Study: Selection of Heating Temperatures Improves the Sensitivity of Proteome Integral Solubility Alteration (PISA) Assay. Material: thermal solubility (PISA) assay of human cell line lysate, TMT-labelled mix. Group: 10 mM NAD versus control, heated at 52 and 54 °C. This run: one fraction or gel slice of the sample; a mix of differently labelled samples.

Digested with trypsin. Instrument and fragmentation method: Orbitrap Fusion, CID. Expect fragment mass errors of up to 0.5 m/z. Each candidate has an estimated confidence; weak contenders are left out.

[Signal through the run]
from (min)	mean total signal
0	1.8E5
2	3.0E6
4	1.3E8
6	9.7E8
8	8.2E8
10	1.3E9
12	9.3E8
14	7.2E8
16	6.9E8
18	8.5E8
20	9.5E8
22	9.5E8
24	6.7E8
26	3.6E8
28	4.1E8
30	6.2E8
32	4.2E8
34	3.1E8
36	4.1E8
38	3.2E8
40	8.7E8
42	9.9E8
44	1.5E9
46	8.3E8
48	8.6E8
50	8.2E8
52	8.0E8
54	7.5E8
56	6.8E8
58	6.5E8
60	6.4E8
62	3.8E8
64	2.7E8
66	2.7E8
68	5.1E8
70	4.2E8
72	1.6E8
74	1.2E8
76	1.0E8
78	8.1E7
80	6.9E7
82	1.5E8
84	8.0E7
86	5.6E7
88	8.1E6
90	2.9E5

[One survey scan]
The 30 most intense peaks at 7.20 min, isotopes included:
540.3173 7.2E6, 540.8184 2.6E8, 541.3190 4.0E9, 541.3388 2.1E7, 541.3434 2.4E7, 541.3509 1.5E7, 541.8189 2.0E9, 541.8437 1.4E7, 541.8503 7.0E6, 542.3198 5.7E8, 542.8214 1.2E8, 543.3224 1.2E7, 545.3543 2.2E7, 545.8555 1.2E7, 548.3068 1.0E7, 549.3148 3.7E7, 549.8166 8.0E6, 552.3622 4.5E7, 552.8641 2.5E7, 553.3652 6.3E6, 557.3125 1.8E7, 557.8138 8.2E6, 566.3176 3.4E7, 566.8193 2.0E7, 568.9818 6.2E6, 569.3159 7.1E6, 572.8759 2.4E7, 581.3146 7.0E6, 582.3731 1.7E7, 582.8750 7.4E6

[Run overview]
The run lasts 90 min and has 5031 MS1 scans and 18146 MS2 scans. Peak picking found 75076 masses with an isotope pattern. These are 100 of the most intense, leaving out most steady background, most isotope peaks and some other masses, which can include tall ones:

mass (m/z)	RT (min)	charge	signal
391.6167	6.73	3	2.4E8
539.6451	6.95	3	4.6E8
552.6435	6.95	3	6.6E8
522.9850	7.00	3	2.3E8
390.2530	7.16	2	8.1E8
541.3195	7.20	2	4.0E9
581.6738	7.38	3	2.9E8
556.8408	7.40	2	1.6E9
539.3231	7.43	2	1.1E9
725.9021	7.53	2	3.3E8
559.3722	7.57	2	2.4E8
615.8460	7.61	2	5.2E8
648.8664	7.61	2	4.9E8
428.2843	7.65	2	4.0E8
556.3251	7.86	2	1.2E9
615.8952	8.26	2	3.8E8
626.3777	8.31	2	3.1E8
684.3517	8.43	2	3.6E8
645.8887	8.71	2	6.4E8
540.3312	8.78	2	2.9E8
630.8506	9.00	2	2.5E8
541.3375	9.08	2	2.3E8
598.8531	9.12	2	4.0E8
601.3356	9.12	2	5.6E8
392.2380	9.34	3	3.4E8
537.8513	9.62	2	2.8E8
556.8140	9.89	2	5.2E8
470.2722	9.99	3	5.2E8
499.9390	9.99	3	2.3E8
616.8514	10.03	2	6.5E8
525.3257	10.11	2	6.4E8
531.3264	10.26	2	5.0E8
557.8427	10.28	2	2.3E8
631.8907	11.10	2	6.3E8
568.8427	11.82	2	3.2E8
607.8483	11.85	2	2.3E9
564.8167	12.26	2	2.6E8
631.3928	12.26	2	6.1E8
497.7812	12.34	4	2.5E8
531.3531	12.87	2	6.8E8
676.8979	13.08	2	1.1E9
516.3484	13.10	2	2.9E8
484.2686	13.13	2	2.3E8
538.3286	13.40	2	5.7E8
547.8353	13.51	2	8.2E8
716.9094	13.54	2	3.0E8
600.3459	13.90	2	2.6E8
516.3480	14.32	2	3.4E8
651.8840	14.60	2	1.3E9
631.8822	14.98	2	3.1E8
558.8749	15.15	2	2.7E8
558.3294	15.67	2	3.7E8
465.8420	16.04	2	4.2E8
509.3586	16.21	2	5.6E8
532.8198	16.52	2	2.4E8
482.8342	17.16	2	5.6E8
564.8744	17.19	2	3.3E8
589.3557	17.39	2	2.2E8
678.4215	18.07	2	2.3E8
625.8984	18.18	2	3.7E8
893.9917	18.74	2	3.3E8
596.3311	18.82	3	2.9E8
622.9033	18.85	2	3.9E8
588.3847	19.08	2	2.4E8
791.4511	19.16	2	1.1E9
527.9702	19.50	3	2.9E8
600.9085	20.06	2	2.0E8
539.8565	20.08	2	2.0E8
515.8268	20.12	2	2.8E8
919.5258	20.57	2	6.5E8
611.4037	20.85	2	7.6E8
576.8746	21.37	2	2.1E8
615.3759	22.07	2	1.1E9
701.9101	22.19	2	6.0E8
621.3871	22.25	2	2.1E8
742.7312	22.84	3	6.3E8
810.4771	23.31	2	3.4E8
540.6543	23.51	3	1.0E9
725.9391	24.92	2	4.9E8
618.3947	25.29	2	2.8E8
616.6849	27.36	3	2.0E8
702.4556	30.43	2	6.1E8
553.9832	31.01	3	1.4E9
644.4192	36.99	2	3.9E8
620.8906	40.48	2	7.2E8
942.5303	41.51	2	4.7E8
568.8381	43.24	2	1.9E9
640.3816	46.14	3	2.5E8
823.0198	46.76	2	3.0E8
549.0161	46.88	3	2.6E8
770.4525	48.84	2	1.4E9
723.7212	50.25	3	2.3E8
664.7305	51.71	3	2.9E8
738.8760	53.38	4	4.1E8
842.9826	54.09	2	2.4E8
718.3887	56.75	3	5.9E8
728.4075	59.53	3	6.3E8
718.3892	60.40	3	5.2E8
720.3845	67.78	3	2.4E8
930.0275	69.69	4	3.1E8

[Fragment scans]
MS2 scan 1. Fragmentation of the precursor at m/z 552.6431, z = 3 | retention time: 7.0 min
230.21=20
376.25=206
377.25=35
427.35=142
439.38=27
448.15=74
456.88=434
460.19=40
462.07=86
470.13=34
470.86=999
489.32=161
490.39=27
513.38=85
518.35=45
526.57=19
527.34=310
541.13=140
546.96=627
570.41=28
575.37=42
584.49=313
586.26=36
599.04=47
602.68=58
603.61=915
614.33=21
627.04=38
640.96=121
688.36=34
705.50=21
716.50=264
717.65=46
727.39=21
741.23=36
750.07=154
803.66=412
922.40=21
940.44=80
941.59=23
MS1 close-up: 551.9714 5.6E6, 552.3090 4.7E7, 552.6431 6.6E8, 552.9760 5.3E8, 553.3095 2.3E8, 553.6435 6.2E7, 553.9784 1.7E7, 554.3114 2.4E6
Proposed peptide: [TMT6plex]-TENNDHINLK[TMT6plex]
Posterior probability: 0.99
Close rivals: n/a
From: Small ubiquitin-related modifier 2 (SUMO2, P61956)
Assigned peaks:
230.21=20 [?]
376.25=206 [y_1]
377.25=35 [y_1 13C]
427.35=142 [y_5++]
439.38=27 [?]
448.15=74 [?]
456.88=434 [?]
460.19=40 [b_2]
462.07=86 [b_6-H2O++ or b_6-NH3++]
470.13=34 [?]
470.86=999 [b_6++]
489.32=161 [y_2]
490.39=27 [y_2 13C]
513.38=85 [?]
518.35=45 [b_7-H2O++]
526.57=19 [?]
527.34=310 [b_7++]
541.13=140 [?]
546.96=627 [prec-H2O+++]
570.41=28 [?]
575.37=42 [b_8-H2O++]
584.49=313 [b_8++]
586.26=36 [?]
599.04=47 [y_8++]
602.68=58 [?]
603.61=915 [y_3]
614.33=21 [?]
627.04=38 [?]
640.96=121 [b_9++]
688.36=34 [b_4]
705.50=21 [?]
716.50=264 [y_4]
717.65=46 [y_4 13C]
727.39=21 [?]
741.23=36 [?]
750.07=154 [?]
803.66=412 [?]
922.40=21 [b_6-H2O]
940.44=80 [b_6]
941.59=23 [b_6 13C]

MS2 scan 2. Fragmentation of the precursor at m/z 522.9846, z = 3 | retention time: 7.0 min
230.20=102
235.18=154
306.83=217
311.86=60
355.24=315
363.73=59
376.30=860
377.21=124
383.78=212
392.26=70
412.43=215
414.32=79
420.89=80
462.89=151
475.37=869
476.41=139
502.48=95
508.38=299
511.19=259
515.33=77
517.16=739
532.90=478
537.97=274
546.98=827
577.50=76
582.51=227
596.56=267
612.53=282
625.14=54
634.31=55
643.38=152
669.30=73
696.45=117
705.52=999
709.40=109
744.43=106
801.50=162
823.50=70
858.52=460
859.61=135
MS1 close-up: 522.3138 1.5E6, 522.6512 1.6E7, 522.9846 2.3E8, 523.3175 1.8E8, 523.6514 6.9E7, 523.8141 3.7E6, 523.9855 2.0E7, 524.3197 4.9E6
Proposed peptide: [TMT6plex]-ALTQTGGPHVK[TMT6plex]
Posterior probability: 0.99
Close rivals: n/a
From: Filamin-A (FLNA, P21333)
Assigned peaks:
230.20=102 [?]
235.18=154 [?]
306.83=217 [y_3++]
311.86=60 [?]
355.24=315 [y_4++]
363.73=59 [b_5-H2O++]
376.30=860 [y_1]
377.21=124 [y_1 13C]
383.78=212 [y_5++]
392.26=70 [b_6-H2O++]
412.43=215 [y_6++]
414.32=79 [b_2]
420.89=80 [b_7-H2O++]
462.89=151 [y_7++]
475.37=869 [y_2]
476.41=139 [y_2 13C]
502.48=95 [?]
508.38=299 [?]
511.19=259 [?]
515.33=77 [b_3]
517.16=739 [prec-H2O+++]
532.90=478 [?]
537.97=274 [b_9-H2O++]
546.98=827 [b_9++]
577.50=76 [y_9++]
582.51=227 [?]
596.56=267 [b_10++]
612.53=282 [y_3]
625.14=54 [y_10-H2O++]
634.31=55 [y_10++]
643.38=152 [b_4]
669.30=73 [?]
696.45=117 [?]
705.52=999 [?]
709.40=109 [y_4]
744.43=106 [b_5]
801.50=162 [b_6]
823.50=70 [y_6]
858.52=460 [b_7]
859.61=135 [b_7 13C]

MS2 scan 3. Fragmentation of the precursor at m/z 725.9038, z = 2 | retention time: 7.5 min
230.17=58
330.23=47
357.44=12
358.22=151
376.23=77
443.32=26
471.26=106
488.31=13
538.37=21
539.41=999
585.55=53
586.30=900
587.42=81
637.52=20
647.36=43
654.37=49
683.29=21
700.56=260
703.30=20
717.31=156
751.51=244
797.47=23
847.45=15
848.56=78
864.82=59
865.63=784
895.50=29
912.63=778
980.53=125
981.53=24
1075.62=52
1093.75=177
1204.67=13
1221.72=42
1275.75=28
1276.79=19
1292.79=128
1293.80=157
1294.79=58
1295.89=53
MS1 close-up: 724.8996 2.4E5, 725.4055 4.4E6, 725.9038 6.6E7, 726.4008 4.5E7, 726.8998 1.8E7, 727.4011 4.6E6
Proposed peptide: [TMT6plex]-QIDNPDYK[TMT6plex]
Posterior probability: 0.99
Close rivals: n/a
From: Calreticulin (CALR, P27797)
Assigned peaks:
230.17=58 [?]
330.23=47 [a_1]
357.44=12 [?]
358.22=151 [b_1]
376.23=77 [?]
443.32=26 [a_2]
471.26=106 [b_2]
488.31=13 [?]
538.37=21 [?]
539.41=999 [y_2]
585.55=53 [?]
586.30=900 [b_3]
587.42=81 [b_3 13C]
637.52=20 [?]
647.36=43 [?]
654.37=49 [y_3]
683.29=21 [b_4-NH3]
700.56=260 [b_4]
703.30=20 [?]
717.31=156 [prec-H2O++]
751.51=244 [y_4]
797.47=23 [b_5]
847.45=15 [y_5-H2O]
848.56=78 [y_5-NH3]
864.82=59 [?]
865.63=784 [y_5]
895.50=29 [b_6-NH3]
912.63=778 [b_6]
980.53=125 [y_6]
981.53=24 [y_6 13C]
1075.62=52 [?]
1093.75=177 [y_7]
1204.67=13 [?]
1221.72=42 [?]
1275.75=28 [?]
1276.79=19 [?]
1292.79=128 [?]
1293.80=157 [?]
1294.79=58 [?]
1295.89=53 [?]

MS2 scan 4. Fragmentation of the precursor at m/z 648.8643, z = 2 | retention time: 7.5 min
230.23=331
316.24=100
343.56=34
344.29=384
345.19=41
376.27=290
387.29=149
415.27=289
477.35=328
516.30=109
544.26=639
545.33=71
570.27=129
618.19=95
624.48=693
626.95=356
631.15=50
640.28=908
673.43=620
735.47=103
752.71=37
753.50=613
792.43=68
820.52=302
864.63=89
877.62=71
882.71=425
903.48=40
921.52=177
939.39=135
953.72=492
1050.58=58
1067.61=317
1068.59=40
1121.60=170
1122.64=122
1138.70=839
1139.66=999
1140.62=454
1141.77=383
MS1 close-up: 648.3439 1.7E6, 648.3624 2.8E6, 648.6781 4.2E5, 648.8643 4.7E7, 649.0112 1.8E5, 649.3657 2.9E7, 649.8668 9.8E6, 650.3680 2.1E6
Proposed peptide: [TMT6plex]-NAEEFTK[TMT6plex]
Posterior probability: 0.99
Close rivals: n/a
From: Ubiquitin-conjugating enzyme E2 L3 (UBE2L3, P68036) (or a close relative)
Assigned peaks:
230.23=331 [?]
316.24=100 [a_1]
343.56=34 [?]
344.29=384 [b_1]
345.19=41 [?]
376.27=290 [y_1]
387.29=149 [a_2]
415.27=289 [b_2]
477.35=328 [y_2]
516.30=109 [a_3]
544.26=639 [b_3]
545.33=71 [b_3 13C]
570.27=129 [?]
618.19=95 [?]
624.48=693 [y_3]
626.95=356 [?]
631.15=50 [?]
640.28=908 [prec-H2O++]
673.43=620 [b_4]
735.47=103 [y_4-H2O]
752.71=37 [?]
753.50=613 [y_4]
792.43=68 [a_5]
820.52=302 [b_5]
864.63=89 [y_5-H2O]
877.62=71 [?]
882.71=425 [y_5]
903.48=40 [b_6-H2O]
921.52=177 [b_6]
939.39=135 [?]
953.72=492 [y_6]
1050.58=58 [?]
1067.61=317 [?]
1068.59=40 [?]
1121.60=170 [?]
1122.64=122 [?]
1138.70=839 [?]
1139.66=999 [?]
1140.62=454 [?]
1141.77=383 [?]

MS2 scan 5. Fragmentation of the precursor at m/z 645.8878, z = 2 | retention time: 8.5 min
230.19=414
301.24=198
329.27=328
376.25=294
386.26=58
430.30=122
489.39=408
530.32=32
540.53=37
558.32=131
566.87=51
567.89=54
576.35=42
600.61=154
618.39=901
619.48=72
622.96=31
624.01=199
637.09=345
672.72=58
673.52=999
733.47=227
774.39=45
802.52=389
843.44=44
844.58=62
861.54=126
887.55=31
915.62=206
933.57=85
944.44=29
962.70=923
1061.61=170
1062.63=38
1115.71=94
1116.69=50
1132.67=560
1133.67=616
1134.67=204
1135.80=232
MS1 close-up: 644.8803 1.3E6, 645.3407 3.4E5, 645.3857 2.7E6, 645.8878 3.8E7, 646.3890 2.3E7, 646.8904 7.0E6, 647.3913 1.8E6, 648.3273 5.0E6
Proposed peptide: [TMT6plex]-VTQDELK[TMT6plex]
Posterior probability: 0.99
Close rivals: n/a
From: Nucleolin (NCL, P19338)
Assigned peaks:
230.19=414 [?]
301.24=198 [a_1]
329.27=328 [b_1]
376.25=294 [y_1]
386.26=58 [?]
430.30=122 [b_2]
489.39=408 [y_2]
530.32=32 [a_3]
540.53=37 [b_3-H2O]
558.32=131 [b_3]
566.87=51 [?]
567.89=54 [?]
576.35=42 [?]
600.61=154 [?]
618.39=901 [y_3]
619.48=72 [y_3 13C]
622.96=31 [?]
624.01=199 [?]
637.09=345 [prec-H2O++]
672.72=58 [?]
673.52=999 [b_4]
733.47=227 [y_4]
774.39=45 [a_5]
802.52=389 [b_5]
843.44=44 [y_5-H2O]
844.58=62 [y_5-NH3]
861.54=126 [y_5]
887.55=31 [a_6]
915.62=206 [b_6]
933.57=85 [?]
944.44=29 [y_6-H2O]
962.70=923 [y_6]
1061.61=170 [?]
1062.63=38 [?]
1115.71=94 [?]
1116.69=50 [?]
1132.67=560 [?]
1133.67=616 [?]
1134.67=204 [?]
1135.80=232 [?]

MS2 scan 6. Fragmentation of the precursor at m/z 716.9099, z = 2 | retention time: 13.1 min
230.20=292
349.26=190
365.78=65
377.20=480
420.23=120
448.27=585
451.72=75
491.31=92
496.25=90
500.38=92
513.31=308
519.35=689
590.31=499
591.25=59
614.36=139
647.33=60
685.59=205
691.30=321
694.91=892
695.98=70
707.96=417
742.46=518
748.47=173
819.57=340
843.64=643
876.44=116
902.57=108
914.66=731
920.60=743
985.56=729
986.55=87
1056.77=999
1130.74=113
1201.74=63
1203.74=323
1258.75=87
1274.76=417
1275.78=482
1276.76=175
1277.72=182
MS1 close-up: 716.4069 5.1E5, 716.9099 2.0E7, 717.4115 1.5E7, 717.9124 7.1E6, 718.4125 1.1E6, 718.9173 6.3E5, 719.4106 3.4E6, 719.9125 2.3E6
Proposed peptide: [TMT6plex]-FAAATGATPIAGR
Posterior probability: 0.99
Close rivals: n/a
From: Small ribosomal subunit protein uS2B (RPSA2, A0A8I5KQE6) (or a close relative)
Assigned peaks:
230.20=292 [?]
349.26=190 [a_1]
365.78=65 [?]
377.20=480 [b_1]
420.23=120 [a_2]
448.27=585 [b_2]
451.72=75 [?]
491.31=92 [a_3]
496.25=90 [y_5-NH3]
500.38=92 [?]
513.31=308 [y_5]
519.35=689 [b_3]
590.31=499 [b_4]
591.25=59 [b_4 13C]
614.36=139 [y_6]
647.33=60 [?]
685.59=205 [y_7]
691.30=321 [b_5]
694.91=892 [?]
695.98=70 [?]
707.96=417 [prec-H2O++]
742.46=518 [y_8]
748.47=173 [b_6]
819.57=340 [b_7]
843.64=643 [y_9]
876.44=116 [?]
902.57=108 [b_8-H2O]
914.66=731 [y_10]
920.60=743 [b_8]
985.56=729 [y_11]
986.55=87 [y_11 13C]
1056.77=999 [y_12]
1130.74=113 [b_10]
1201.74=63 [b_11]
1203.74=323 [?]
1258.75=87 [b_12]
1274.76=417 [?]
1275.78=482 [?]
1276.76=175 [?]
1277.72=182 [?]

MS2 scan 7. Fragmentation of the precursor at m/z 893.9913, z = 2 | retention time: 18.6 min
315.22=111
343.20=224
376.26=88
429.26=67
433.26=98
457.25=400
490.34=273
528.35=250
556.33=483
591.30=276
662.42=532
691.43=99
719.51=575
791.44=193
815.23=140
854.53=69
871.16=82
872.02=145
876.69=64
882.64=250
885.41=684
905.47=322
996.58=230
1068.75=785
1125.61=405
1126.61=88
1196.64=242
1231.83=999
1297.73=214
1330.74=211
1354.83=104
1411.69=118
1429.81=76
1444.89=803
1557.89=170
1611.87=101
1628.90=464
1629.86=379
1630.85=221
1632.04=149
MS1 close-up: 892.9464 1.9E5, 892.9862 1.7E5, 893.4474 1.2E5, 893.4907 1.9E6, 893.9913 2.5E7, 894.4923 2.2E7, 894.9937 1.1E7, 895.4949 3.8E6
Proposed peptide: [TMT6plex]-INVYYNEATGGK[TMT6plex]
Posterior probability: 0.99
Close rivals: n/a
From: Tubulin beta-4B chain (TUBB4B, P68371)
Assigned peaks:
315.22=111 [a_1]
343.20=224 [b_1]
376.26=88 [y_1]
429.26=67 [a_2]
433.26=98 [y_2]
457.25=400 [b_2]
490.34=273 [y_3]
528.35=250 [a_3]
556.33=483 [b_3]
591.30=276 [y_4]
662.42=532 [y_5]
691.43=99 [a_4]
719.51=575 [b_4]
791.44=193 [y_6]
815.23=140 [?]
854.53=69 [a_5]
871.16=82 [?]
872.02=145 [?]
876.69=64 [?]
882.64=250 [b_5]
885.41=684 [prec-H2O++]
905.47=322 [y_7]
996.58=230 [b_6]
1068.75=785 [y_8]
1125.61=405 [b_7]
1126.61=88 [b_7 13C]
1196.64=242 [b_8]
1231.83=999 [y_9]
1297.73=214 [b_9]
1330.74=211 [y_10]
1354.83=104 [b_10]
1411.69=118 [b_11]
1429.81=76 [?]
1444.89=803 [y_11]
1557.89=170 [?]
1611.87=101 [?]
1628.90=464 [?]
1629.86=379 [?]
1630.85=221 [?]
1632.04=149 [?]

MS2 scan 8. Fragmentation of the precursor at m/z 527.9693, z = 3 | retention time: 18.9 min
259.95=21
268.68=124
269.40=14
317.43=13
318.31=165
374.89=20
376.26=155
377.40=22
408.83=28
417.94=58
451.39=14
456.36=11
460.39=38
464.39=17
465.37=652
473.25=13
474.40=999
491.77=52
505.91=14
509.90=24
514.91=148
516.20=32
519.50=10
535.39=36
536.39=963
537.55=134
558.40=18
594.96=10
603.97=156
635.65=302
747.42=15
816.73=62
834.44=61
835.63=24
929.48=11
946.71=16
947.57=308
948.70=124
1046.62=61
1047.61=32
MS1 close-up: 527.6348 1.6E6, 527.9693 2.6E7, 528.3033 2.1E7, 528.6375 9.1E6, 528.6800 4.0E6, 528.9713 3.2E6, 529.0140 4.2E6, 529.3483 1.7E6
Proposed peptide: [TMT6plex]-STLTDSLVC[Carbamidomethyl]K[TMT6plex]
Posterior probability: 0.99
Close rivals: n/a
From: Elongation factor 2 (EEF2, P13639)
Assigned peaks:
259.95=21 [?]
268.68=124 [y_2++]
269.40=14 [?]
317.43=13 [?]
318.31=165 [y_3++]
374.89=20 [?]
376.26=155 [y_1]
377.40=22 [y_1 13C]
408.83=28 [b_6-H2O++]
417.94=58 [b_6++]
451.39=14 [?]
456.36=11 [?]
460.39=38 [?]
464.39=17 [?]
465.37=652 [b_7-H2O++]
473.25=13 [?]
474.40=999 [b_7++]
491.77=52 [?]
505.91=14 [?]
509.90=24 [?]
514.91=148 [b_8-H2O++]
516.20=32 [?]
519.50=10 [?]
535.39=36 [?]
536.39=963 [y_2]
537.55=134 [y_2 13C]
558.40=18 [?]
594.96=10 [?]
603.97=156 [b_9++]
635.65=302 [y_3]
747.42=15 [b_5]
816.73=62 [?]
834.44=61 [b_6]
835.63=24 [?]
929.48=11 [?]
946.71=16 [?]
947.57=308 [b_7]
948.70=124 [b_7 13C]
1046.62=61 [b_8]
1047.61=32 [b_8 13C]

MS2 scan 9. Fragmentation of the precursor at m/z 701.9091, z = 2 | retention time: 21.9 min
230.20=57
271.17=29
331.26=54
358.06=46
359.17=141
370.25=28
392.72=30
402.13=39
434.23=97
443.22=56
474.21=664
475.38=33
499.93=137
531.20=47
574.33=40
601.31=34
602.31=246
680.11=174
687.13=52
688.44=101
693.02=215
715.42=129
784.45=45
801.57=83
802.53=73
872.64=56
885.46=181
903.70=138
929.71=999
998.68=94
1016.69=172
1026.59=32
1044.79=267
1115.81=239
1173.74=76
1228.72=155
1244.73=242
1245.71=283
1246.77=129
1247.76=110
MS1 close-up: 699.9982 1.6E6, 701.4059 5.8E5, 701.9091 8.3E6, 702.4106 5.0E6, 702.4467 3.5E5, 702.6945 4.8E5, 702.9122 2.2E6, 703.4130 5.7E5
Proposed peptide: [TMT6plex]-EDGAISTIVLR
Posterior probability: 0.99
Close rivals: n/a
From: T-complex protein 1 subunit theta (CCT8, P50990)
Assigned peaks:
230.20=57 [?]
271.17=29 [y_2-NH3]
331.26=54 [a_1]
358.06=46 [?]
359.17=141 [b_1]
370.25=28 [y_3-NH3]
392.72=30 [?]
402.13=39 [?]
434.23=97 [?]
443.22=56 [?]
474.21=664 [b_2]
475.38=33 [b_2 13C]
499.93=137 [?]
531.20=47 [b_3]
574.33=40 [a_4]
601.31=34 [y_5]
602.31=246 [b_4]
680.11=174 [?]
687.13=52 [?]
688.44=101 [y_6]
693.02=215 [prec-H2O++]
715.42=129 [b_5]
784.45=45 [?]
801.57=83 [y_7]
802.53=73 [?]
872.64=56 [y_8]
885.46=181 [b_7-H2O]
903.70=138 [b_7]
929.71=999 [y_9]
998.68=94 [b_8-H2O]
1016.69=172 [b_8]
1026.59=32 [y_10-H2O]
1044.79=267 [y_10]
1115.81=239 [b_9]
1173.74=76 [?]
1228.72=155 [b_10]
1244.73=242 [?]
1245.71=283 [?]
1246.77=129 [?]
1247.76=110 [?]

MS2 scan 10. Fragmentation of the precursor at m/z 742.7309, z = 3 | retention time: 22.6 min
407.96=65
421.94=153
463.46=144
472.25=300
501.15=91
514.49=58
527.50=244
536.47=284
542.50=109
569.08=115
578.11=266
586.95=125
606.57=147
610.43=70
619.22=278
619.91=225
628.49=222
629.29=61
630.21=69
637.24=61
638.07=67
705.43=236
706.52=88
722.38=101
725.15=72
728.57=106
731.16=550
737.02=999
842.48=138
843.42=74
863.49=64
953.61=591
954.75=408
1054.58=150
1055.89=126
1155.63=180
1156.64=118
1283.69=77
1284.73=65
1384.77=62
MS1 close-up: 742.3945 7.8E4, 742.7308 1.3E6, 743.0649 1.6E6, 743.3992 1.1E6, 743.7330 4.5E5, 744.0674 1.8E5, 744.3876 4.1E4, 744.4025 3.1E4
Proposed peptide: [TMT6plex]-LQAYHTQTTPLIEYYR
Posterior probability: 0.99
Close rivals: n/a
From: Adenylate kinase 2, mitochondrial (AK2, P54819)
Assigned peaks:
407.96=65 [?]
421.94=153 [b_5++]
463.46=144 [b_6-H2O++]
472.25=300 [b_6++]
501.15=91 [y_3]
514.49=58 [a_3]
527.50=244 [b_7-H2O++ or y_8++]
536.47=284 [b_7++]
542.50=109 [b_3]
569.08=115 [?]
578.11=266 [b_8-H2O++ or y_9++]
586.95=125 [b_8++]
606.57=147 [?]
610.43=70 [?]
619.22=278 [?]
619.91=225 [?]
628.49=222 [b_9-H2O++]
629.29=61 [?]
630.21=69 [y_4]
637.24=61 [b_9++]
638.07=67 [?]
705.43=236 [b_4]
706.52=88 [b_4 13C]
722.38=101 [?]
725.15=72 [?]
728.57=106 [?]
731.16=550 [?]
737.02=999 [prec-H2O+++]
842.48=138 [b_5]
843.42=74 [b_5 13C]
863.49=64 [b_13++]
953.61=591 [y_7]
954.75=408 [y_7 13C]
1054.58=150 [y_8]
1055.89=126 [?]
1155.63=180 [y_9]
1156.64=118 [y_9 13C]
1283.69=77 [y_10]
1284.73=65 [y_10 13C]
1384.77=62 [y_11]

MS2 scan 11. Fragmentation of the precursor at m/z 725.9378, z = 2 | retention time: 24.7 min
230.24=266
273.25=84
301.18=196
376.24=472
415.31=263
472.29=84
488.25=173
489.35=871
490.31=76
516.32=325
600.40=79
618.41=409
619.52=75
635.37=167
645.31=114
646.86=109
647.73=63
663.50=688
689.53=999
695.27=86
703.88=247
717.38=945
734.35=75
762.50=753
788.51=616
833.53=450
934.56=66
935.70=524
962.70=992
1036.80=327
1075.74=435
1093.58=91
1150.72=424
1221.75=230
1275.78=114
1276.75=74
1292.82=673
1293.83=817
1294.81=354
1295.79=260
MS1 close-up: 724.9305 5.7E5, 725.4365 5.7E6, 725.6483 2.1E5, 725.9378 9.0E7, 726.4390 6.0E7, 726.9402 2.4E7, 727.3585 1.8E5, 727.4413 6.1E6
Proposed peptide: [TMT6plex]-ANTFVAELK[TMT6plex]
Posterior probability: 0.99
Close rivals: n/a
From: Malate dehydrogenase, mitochondrial (MDH2, P40926)
Assigned peaks:
230.24=266 [?]
273.25=84 [a_1]
301.18=196 [b_1]
376.24=472 [y_1]
415.31=263 [b_2]
472.29=84 [y_2-NH3]
488.25=173 [a_3]
489.35=871 [y_2]
490.31=76 [y_2 13C]
516.32=325 [b_3]
600.40=79 [y_3-H2O]
618.41=409 [y_3]
619.52=75 [y_3 13C]
635.37=167 [a_4]
645.31=114 [b_4-H2O]
646.86=109 [?]
647.73=63 [?]
663.50=688 [b_4]
689.53=999 [y_4]
695.27=86 [?]
703.88=247 [?]
717.38=945 [prec-H2O++]
734.35=75 [a_5]
762.50=753 [b_5]
788.51=616 [y_5]
833.53=450 [b_6]
934.56=66 [a_7]
935.70=524 [y_6]
962.70=992 [b_7]
1036.80=327 [y_7]
1075.74=435 [b_8]
1093.58=91 [?]
1150.72=424 [y_8]
1221.75=230 [?]
1275.78=114 [?]
1276.75=74 [?]
1292.82=673 [?]
1293.83=817 [?]
1294.81=354 [?]
1295.79=260 [?]

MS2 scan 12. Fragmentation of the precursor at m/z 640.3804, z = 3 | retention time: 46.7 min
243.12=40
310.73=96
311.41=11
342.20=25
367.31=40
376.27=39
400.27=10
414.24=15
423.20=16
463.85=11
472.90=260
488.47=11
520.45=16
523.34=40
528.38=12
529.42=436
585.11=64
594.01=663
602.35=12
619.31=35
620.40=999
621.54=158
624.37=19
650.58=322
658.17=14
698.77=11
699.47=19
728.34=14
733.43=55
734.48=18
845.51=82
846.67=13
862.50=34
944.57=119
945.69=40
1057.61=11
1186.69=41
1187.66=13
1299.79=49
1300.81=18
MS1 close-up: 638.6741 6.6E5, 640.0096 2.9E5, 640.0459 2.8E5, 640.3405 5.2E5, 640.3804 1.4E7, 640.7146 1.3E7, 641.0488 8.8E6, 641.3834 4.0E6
Proposed peptide: [TMT6plex]-VAESTQVLELPFK[TMT6plex]
Posterior probability: 0.99
Close rivals: n/a
From: Antithrombin-III (SERPINC1, P41361, Bos taurus), a common contaminant
Assigned peaks:
243.12=40 [?]
310.73=96 [y_3++]
311.41=11 [?]
342.20=25 [?]
367.31=40 [y_4++]
376.27=39 [y_1]
400.27=10 [b_2]
414.24=15 [?]
423.20=16 [?]
463.85=11 [?]
472.90=260 [b_7++]
488.47=11 [?]
520.45=16 [?]
523.34=40 [y_2]
528.38=12 [?]
529.42=436 [b_8++ or b_3]
585.11=64 [b_9-H2O++]
594.01=663 [b_9++]
602.35=12 [?]
619.31=35 [?]
620.40=999 [y_3]
621.54=158 [y_3 13C]
624.37=19 [?]
650.58=322 [b_10++]
658.17=14 [?]
698.77=11 [?]
699.47=19 [?]
728.34=14 [?]
733.43=55 [y_4]
734.48=18 [y_4 13C]
845.51=82 [b_6]
846.67=13 [b_6 13C]
862.50=34 [y_5]
944.57=119 [b_7]
945.69=40 [b_7 13C]
1057.61=11 [b_8]
1186.69=41 [b_9]
1187.66=13 [b_9 13C]
1299.79=49 [b_10]
1300.81=18 [b_10 13C]

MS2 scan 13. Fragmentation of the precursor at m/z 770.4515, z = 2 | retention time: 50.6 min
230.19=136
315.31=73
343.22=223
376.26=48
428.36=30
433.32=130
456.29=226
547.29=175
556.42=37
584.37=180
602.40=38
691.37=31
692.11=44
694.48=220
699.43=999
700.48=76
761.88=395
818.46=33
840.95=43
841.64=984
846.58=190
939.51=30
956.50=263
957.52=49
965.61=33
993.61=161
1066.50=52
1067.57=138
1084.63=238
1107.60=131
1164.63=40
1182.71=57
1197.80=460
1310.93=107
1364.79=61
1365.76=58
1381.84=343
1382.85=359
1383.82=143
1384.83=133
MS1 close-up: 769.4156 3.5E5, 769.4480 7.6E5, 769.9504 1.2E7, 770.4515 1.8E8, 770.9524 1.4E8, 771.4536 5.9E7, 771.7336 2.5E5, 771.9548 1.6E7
Proposed peptide: [TMT6plex]-LLQDFFNGK[TMT6plex]
Posterior probability: 0.99
Close rivals: n/a
From: Heat shock cognate 71 kDa protein (HSPA8, P11142) (or a close relative)
Assigned peaks:
230.19=136 [?]
315.31=73 [a_1]
343.22=223 [b_1]
376.26=48 [y_1]
428.36=30 [a_2]
433.32=130 [y_2]
456.29=226 [b_2]
547.29=175 [y_3]
556.42=37 [a_3]
584.37=180 [b_3]
602.40=38 [?]
691.37=31 [?]
692.11=44 [?]
694.48=220 [y_4]
699.43=999 [b_4]
700.48=76 [b_4 13C]
761.88=395 [prec-H2O++]
818.46=33 [a_5]
840.95=43 [?]
841.64=984 [y_5]
846.58=190 [b_5]
939.51=30 [y_6-NH3]
956.50=263 [y_6]
957.52=49 [y_6 13C]
965.61=33 [a_6]
993.61=161 [b_6]
1066.50=52 [y_7-H2O]
1067.57=138 [y_7-NH3]
1084.63=238 [y_7]
1107.60=131 [b_7]
1164.63=40 [b_8]
1182.71=57 [?]
1197.80=460 [y_8]
1310.93=107 [?]
1364.79=61 [?]
1365.76=58 [?]
1381.84=343 [?]
1382.85=359 [?]
1383.82=143 [?]
1384.83=133 [?]

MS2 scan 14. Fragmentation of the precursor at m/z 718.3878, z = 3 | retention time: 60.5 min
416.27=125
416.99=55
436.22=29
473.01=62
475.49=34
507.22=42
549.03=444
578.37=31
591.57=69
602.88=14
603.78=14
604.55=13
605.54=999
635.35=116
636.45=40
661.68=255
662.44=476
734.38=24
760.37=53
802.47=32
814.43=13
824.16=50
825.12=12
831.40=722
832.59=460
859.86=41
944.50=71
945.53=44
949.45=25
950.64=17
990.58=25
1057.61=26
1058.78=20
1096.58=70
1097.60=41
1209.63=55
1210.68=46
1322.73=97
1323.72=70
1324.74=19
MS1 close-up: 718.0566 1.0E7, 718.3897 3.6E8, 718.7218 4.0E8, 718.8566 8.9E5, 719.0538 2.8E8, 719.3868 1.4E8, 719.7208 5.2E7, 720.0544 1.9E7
Proposed peptide: [TMT6plex]-LAMQEFM[Oxidation]ILPVGAANFR
Posterior probability: 0.99
Close rivals: n/a
From: Alpha-enolase (ENO1, P06733)
Assigned peaks:
416.27=125 [y_8++]
416.99=55 [?]
436.22=29 [y_3]
473.01=62 [y_9++]
475.49=34 [?]
507.22=42 [y_4]
549.03=444 [b_7++]
578.37=31 [y_5]
591.57=69 [?]
602.88=14 [?]
603.78=14 [?]
604.55=13 [?]
605.54=999 [b_8++]
635.35=116 [y_6]
636.45=40 [y_6 13C]
661.68=255 [b_9++]
662.44=476 [?]
734.38=24 [y_7]
760.37=53 [?]
802.47=32 [b_5]
814.43=13 [?]
824.16=50 [b_13++]
825.12=12 [?]
831.40=722 [y_8]
832.59=460 [y_8 13C]
859.86=41 [?]
944.50=71 [y_9]
945.53=44 [y_9 13C]
949.45=25 [b_6]
950.64=17 [b_6 13C]
990.58=25 [?]
1057.61=26 [y_10]
1058.78=20 [y_10 13C]
1096.58=70 [b_7]
1097.60=41 [b_7 13C]
1209.63=55 [b_8]
1210.68=46 [b_8 13C]
1322.73=97 [b_9]
1323.72=70 [b_9 13C]
1324.74=19 [?]

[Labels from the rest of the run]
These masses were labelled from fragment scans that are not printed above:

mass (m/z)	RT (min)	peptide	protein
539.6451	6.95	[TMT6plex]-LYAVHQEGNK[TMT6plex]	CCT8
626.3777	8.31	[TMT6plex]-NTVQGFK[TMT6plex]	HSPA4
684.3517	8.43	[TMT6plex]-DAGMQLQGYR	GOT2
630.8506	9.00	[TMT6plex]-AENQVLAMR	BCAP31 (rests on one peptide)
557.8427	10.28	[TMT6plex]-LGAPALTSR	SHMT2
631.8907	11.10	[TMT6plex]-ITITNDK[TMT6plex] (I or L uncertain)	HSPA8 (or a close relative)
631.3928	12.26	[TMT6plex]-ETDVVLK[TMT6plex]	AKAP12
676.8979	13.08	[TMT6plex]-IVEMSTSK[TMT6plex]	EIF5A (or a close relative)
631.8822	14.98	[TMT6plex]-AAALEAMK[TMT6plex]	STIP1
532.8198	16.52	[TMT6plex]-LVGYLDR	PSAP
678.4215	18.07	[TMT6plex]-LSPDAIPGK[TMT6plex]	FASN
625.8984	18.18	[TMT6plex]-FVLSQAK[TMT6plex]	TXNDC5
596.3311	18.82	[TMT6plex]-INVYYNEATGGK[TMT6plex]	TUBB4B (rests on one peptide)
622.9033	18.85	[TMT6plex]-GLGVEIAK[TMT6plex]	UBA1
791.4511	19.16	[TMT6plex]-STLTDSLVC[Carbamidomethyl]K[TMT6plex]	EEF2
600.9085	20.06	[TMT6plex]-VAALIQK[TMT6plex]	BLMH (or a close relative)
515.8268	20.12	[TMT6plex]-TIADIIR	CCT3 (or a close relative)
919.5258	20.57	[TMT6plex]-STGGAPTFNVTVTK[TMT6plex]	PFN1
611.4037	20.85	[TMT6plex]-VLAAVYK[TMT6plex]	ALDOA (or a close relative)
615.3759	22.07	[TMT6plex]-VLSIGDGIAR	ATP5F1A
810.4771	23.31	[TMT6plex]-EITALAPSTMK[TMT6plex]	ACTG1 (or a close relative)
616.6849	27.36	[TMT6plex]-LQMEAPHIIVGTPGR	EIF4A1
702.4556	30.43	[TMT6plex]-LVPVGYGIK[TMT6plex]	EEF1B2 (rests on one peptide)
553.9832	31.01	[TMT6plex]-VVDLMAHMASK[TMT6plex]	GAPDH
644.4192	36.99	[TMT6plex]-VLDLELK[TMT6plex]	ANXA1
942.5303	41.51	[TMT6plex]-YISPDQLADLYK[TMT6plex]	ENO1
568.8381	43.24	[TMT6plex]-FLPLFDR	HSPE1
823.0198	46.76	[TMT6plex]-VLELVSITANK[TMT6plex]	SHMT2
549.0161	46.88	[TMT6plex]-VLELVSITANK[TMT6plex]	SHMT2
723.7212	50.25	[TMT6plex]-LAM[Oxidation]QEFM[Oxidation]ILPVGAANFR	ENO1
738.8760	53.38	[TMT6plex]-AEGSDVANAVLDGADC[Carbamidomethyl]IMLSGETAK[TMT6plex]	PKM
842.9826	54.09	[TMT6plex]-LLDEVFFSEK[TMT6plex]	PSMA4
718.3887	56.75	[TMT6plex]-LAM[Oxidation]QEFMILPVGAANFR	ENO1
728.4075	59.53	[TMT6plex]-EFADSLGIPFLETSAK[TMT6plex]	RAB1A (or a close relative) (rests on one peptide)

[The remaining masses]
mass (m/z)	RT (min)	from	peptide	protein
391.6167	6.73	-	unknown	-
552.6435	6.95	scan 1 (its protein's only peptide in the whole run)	[TMT6plex]-TENNDHINLK[TMT6plex]	SUMO2 (rests on one peptide)
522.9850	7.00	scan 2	[TMT6plex]-ALTQTGGPHVK[TMT6plex]	FLNA
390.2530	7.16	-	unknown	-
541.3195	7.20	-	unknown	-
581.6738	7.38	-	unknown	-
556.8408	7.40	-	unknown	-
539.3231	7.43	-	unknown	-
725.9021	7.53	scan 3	[TMT6plex]-QIDNPDYK[TMT6plex]	CALR
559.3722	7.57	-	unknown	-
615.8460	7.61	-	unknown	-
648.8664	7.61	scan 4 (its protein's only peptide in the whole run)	[TMT6plex]-NAEEFTK[TMT6plex]	UBE2L3 (or a close relative) (rests on one peptide)
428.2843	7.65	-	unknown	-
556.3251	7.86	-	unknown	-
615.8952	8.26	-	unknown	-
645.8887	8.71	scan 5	[TMT6plex]-VTQDELK[TMT6plex]	NCL
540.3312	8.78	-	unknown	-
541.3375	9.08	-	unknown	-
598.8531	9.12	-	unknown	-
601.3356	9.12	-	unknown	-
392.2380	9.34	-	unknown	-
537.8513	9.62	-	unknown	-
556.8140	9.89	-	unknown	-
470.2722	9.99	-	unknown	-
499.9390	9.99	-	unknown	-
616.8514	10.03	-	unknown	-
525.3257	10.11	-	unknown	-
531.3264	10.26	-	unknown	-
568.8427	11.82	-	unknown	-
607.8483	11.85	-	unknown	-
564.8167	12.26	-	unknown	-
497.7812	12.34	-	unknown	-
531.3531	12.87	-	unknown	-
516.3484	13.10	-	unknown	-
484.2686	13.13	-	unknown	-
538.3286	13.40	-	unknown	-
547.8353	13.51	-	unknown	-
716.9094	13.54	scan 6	[TMT6plex]-FAAATGATPIAGR	RPSA2 (or a close relative)
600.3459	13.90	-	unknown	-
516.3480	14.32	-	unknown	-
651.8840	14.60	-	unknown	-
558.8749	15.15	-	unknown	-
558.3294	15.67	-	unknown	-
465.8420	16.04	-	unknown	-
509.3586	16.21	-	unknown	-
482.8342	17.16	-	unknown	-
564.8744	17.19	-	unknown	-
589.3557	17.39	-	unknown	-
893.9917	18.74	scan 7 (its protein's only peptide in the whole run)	[TMT6plex]-INVYYNEATGGK[TMT6plex]	TUBB4B (rests on one peptide)
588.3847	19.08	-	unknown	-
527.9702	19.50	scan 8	[TMT6plex]-STLTDSLVC[Carbamidomethyl]K[TMT6plex]	EEF2
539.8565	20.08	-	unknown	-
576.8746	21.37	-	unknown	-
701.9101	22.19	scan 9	[TMT6plex]-EDGAISTIVLR	CCT8
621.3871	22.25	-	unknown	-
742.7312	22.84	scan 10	[TMT6plex]-LQAYHTQTTPLIEYYR	AK2
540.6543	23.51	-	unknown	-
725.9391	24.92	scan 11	[TMT6plex]-ANTFVAELK[TMT6plex]	MDH2
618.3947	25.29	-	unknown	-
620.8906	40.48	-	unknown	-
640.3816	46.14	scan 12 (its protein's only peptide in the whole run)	[TMT6plex]-VAESTQVLELPFK[TMT6plex]	SERPINC1 of Bos taurus, a contaminant (rests on one peptide)
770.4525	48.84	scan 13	[TMT6plex]-LLQDFFNGK[TMT6plex]	HSPA8 (or a close relative)
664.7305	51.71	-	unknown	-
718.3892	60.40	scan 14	[TMT6plex]-LAMQEFM[Oxidation]ILPVGAANFR	ENO1
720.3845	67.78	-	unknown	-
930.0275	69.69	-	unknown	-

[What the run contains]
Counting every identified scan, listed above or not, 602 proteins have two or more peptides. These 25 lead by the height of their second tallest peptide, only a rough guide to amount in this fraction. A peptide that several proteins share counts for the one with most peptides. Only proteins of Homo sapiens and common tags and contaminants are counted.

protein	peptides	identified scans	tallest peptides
Heat shock cognate 71 kDa protein (HSPA8, P11142)	13	135	2.1E9 1.5E9 1.4E9
Malate dehydrogenase, mitochondrial (MDH2, P40926)	4	17	5.3E8 4.9E8 2.4E6
Alpha-enolase (ENO1, P06733)	6	125	5.9E8 4.7E8 5.7E6
T-complex protein 1 subunit theta (CCT8, P50990)	3	17	6.0E8 4.6E8 9.9E6
Fructose-bisphosphate aldolase A (ALDOA, P04075)	9	28	7.6E8 3.1E8 8.7E7
Serine hydroxymethyltransferase, mitochondrial (SHMT2, P34897)	4	30	3.0E8 2.3E8 1.5E6
Filamin-A (FLNA, P21333)	9	15	2.3E8 1.9E8 5.5E7
Heat shock 70 kDa protein 1A (HSPA1A, P0DMV8)	3	59	2.4E8 1.6E8 8.9E7
Small ribosomal subunit protein uS2B (RPSA2, A0A8I5KQE6) (or a close relative)	2	2	3.0E8 1.3E8
Elongation factor 2 (EEF2, P13639)	14	109	1.1E9 1.2E8 9.6E7
Proteasome subunit alpha type-4 (PSMA4, P25789)	4	16	2.4E8 8.2E7 1.2E7
Annexin A1 (ANXA1, P04083)	4	14	3.9E8 8.2E7 3.8E7
Tubulin alpha-1A chain (TUBA1A, Q71U36) (or a close relative)	6	13	1.4E8 8.2E7 7.2E7
14-3-3 protein epsilon (YWHAE, P62258)	3	101	2.5E8 7.9E7 9.4E4
Aspartate aminotransferase, cytoplasmic (GOT1, P17174)	4	5	9.9E7 7.2E7 1.1E6
Transitional endoplasmic reticulum ATPase (VCP, P55072)	7	23	8.7E7 6.8E7 8.8E6
Calreticulin (CALR, P27797)	6	45	3.3E8 6.6E7 5.4E7
Spectrin beta chain, non-erythrocytic 1 (SPTBN1, Q01082)	7	12	1.1E8 6.6E7 2.0E7
Nucleoside diphosphate kinase A (NME1, P15531) (or a close relative)	2	18	1.3E8 6.2E7
Myosin-9 (MYH9, P35579)	9	35	4.4E8 5.9E7 2.5E7
Coatomer subunit delta (ARCN1, P48444)	4	7	1.5E8 5.6E7 3.2E7
Eukaryotic initiation factor 4A-I (EIF4A1, P60842)	3	62	2.0E8 5.5E7 4.2E6
ATP synthase F(1) complex subunit alpha, mitochondrial (ATP5F1A, P25705)	4	32	1.1E9 5.5E7 3.4E6
Tubulin beta chain (TUBB, P07437) (or a close relative)	6	7	1.0E8 5.3E7 6.6E6
Thioredoxin domain-containing protein 5 (TXNDC5, Q8NBS9)	6	9	3.7E8 5.1E7 3.3E7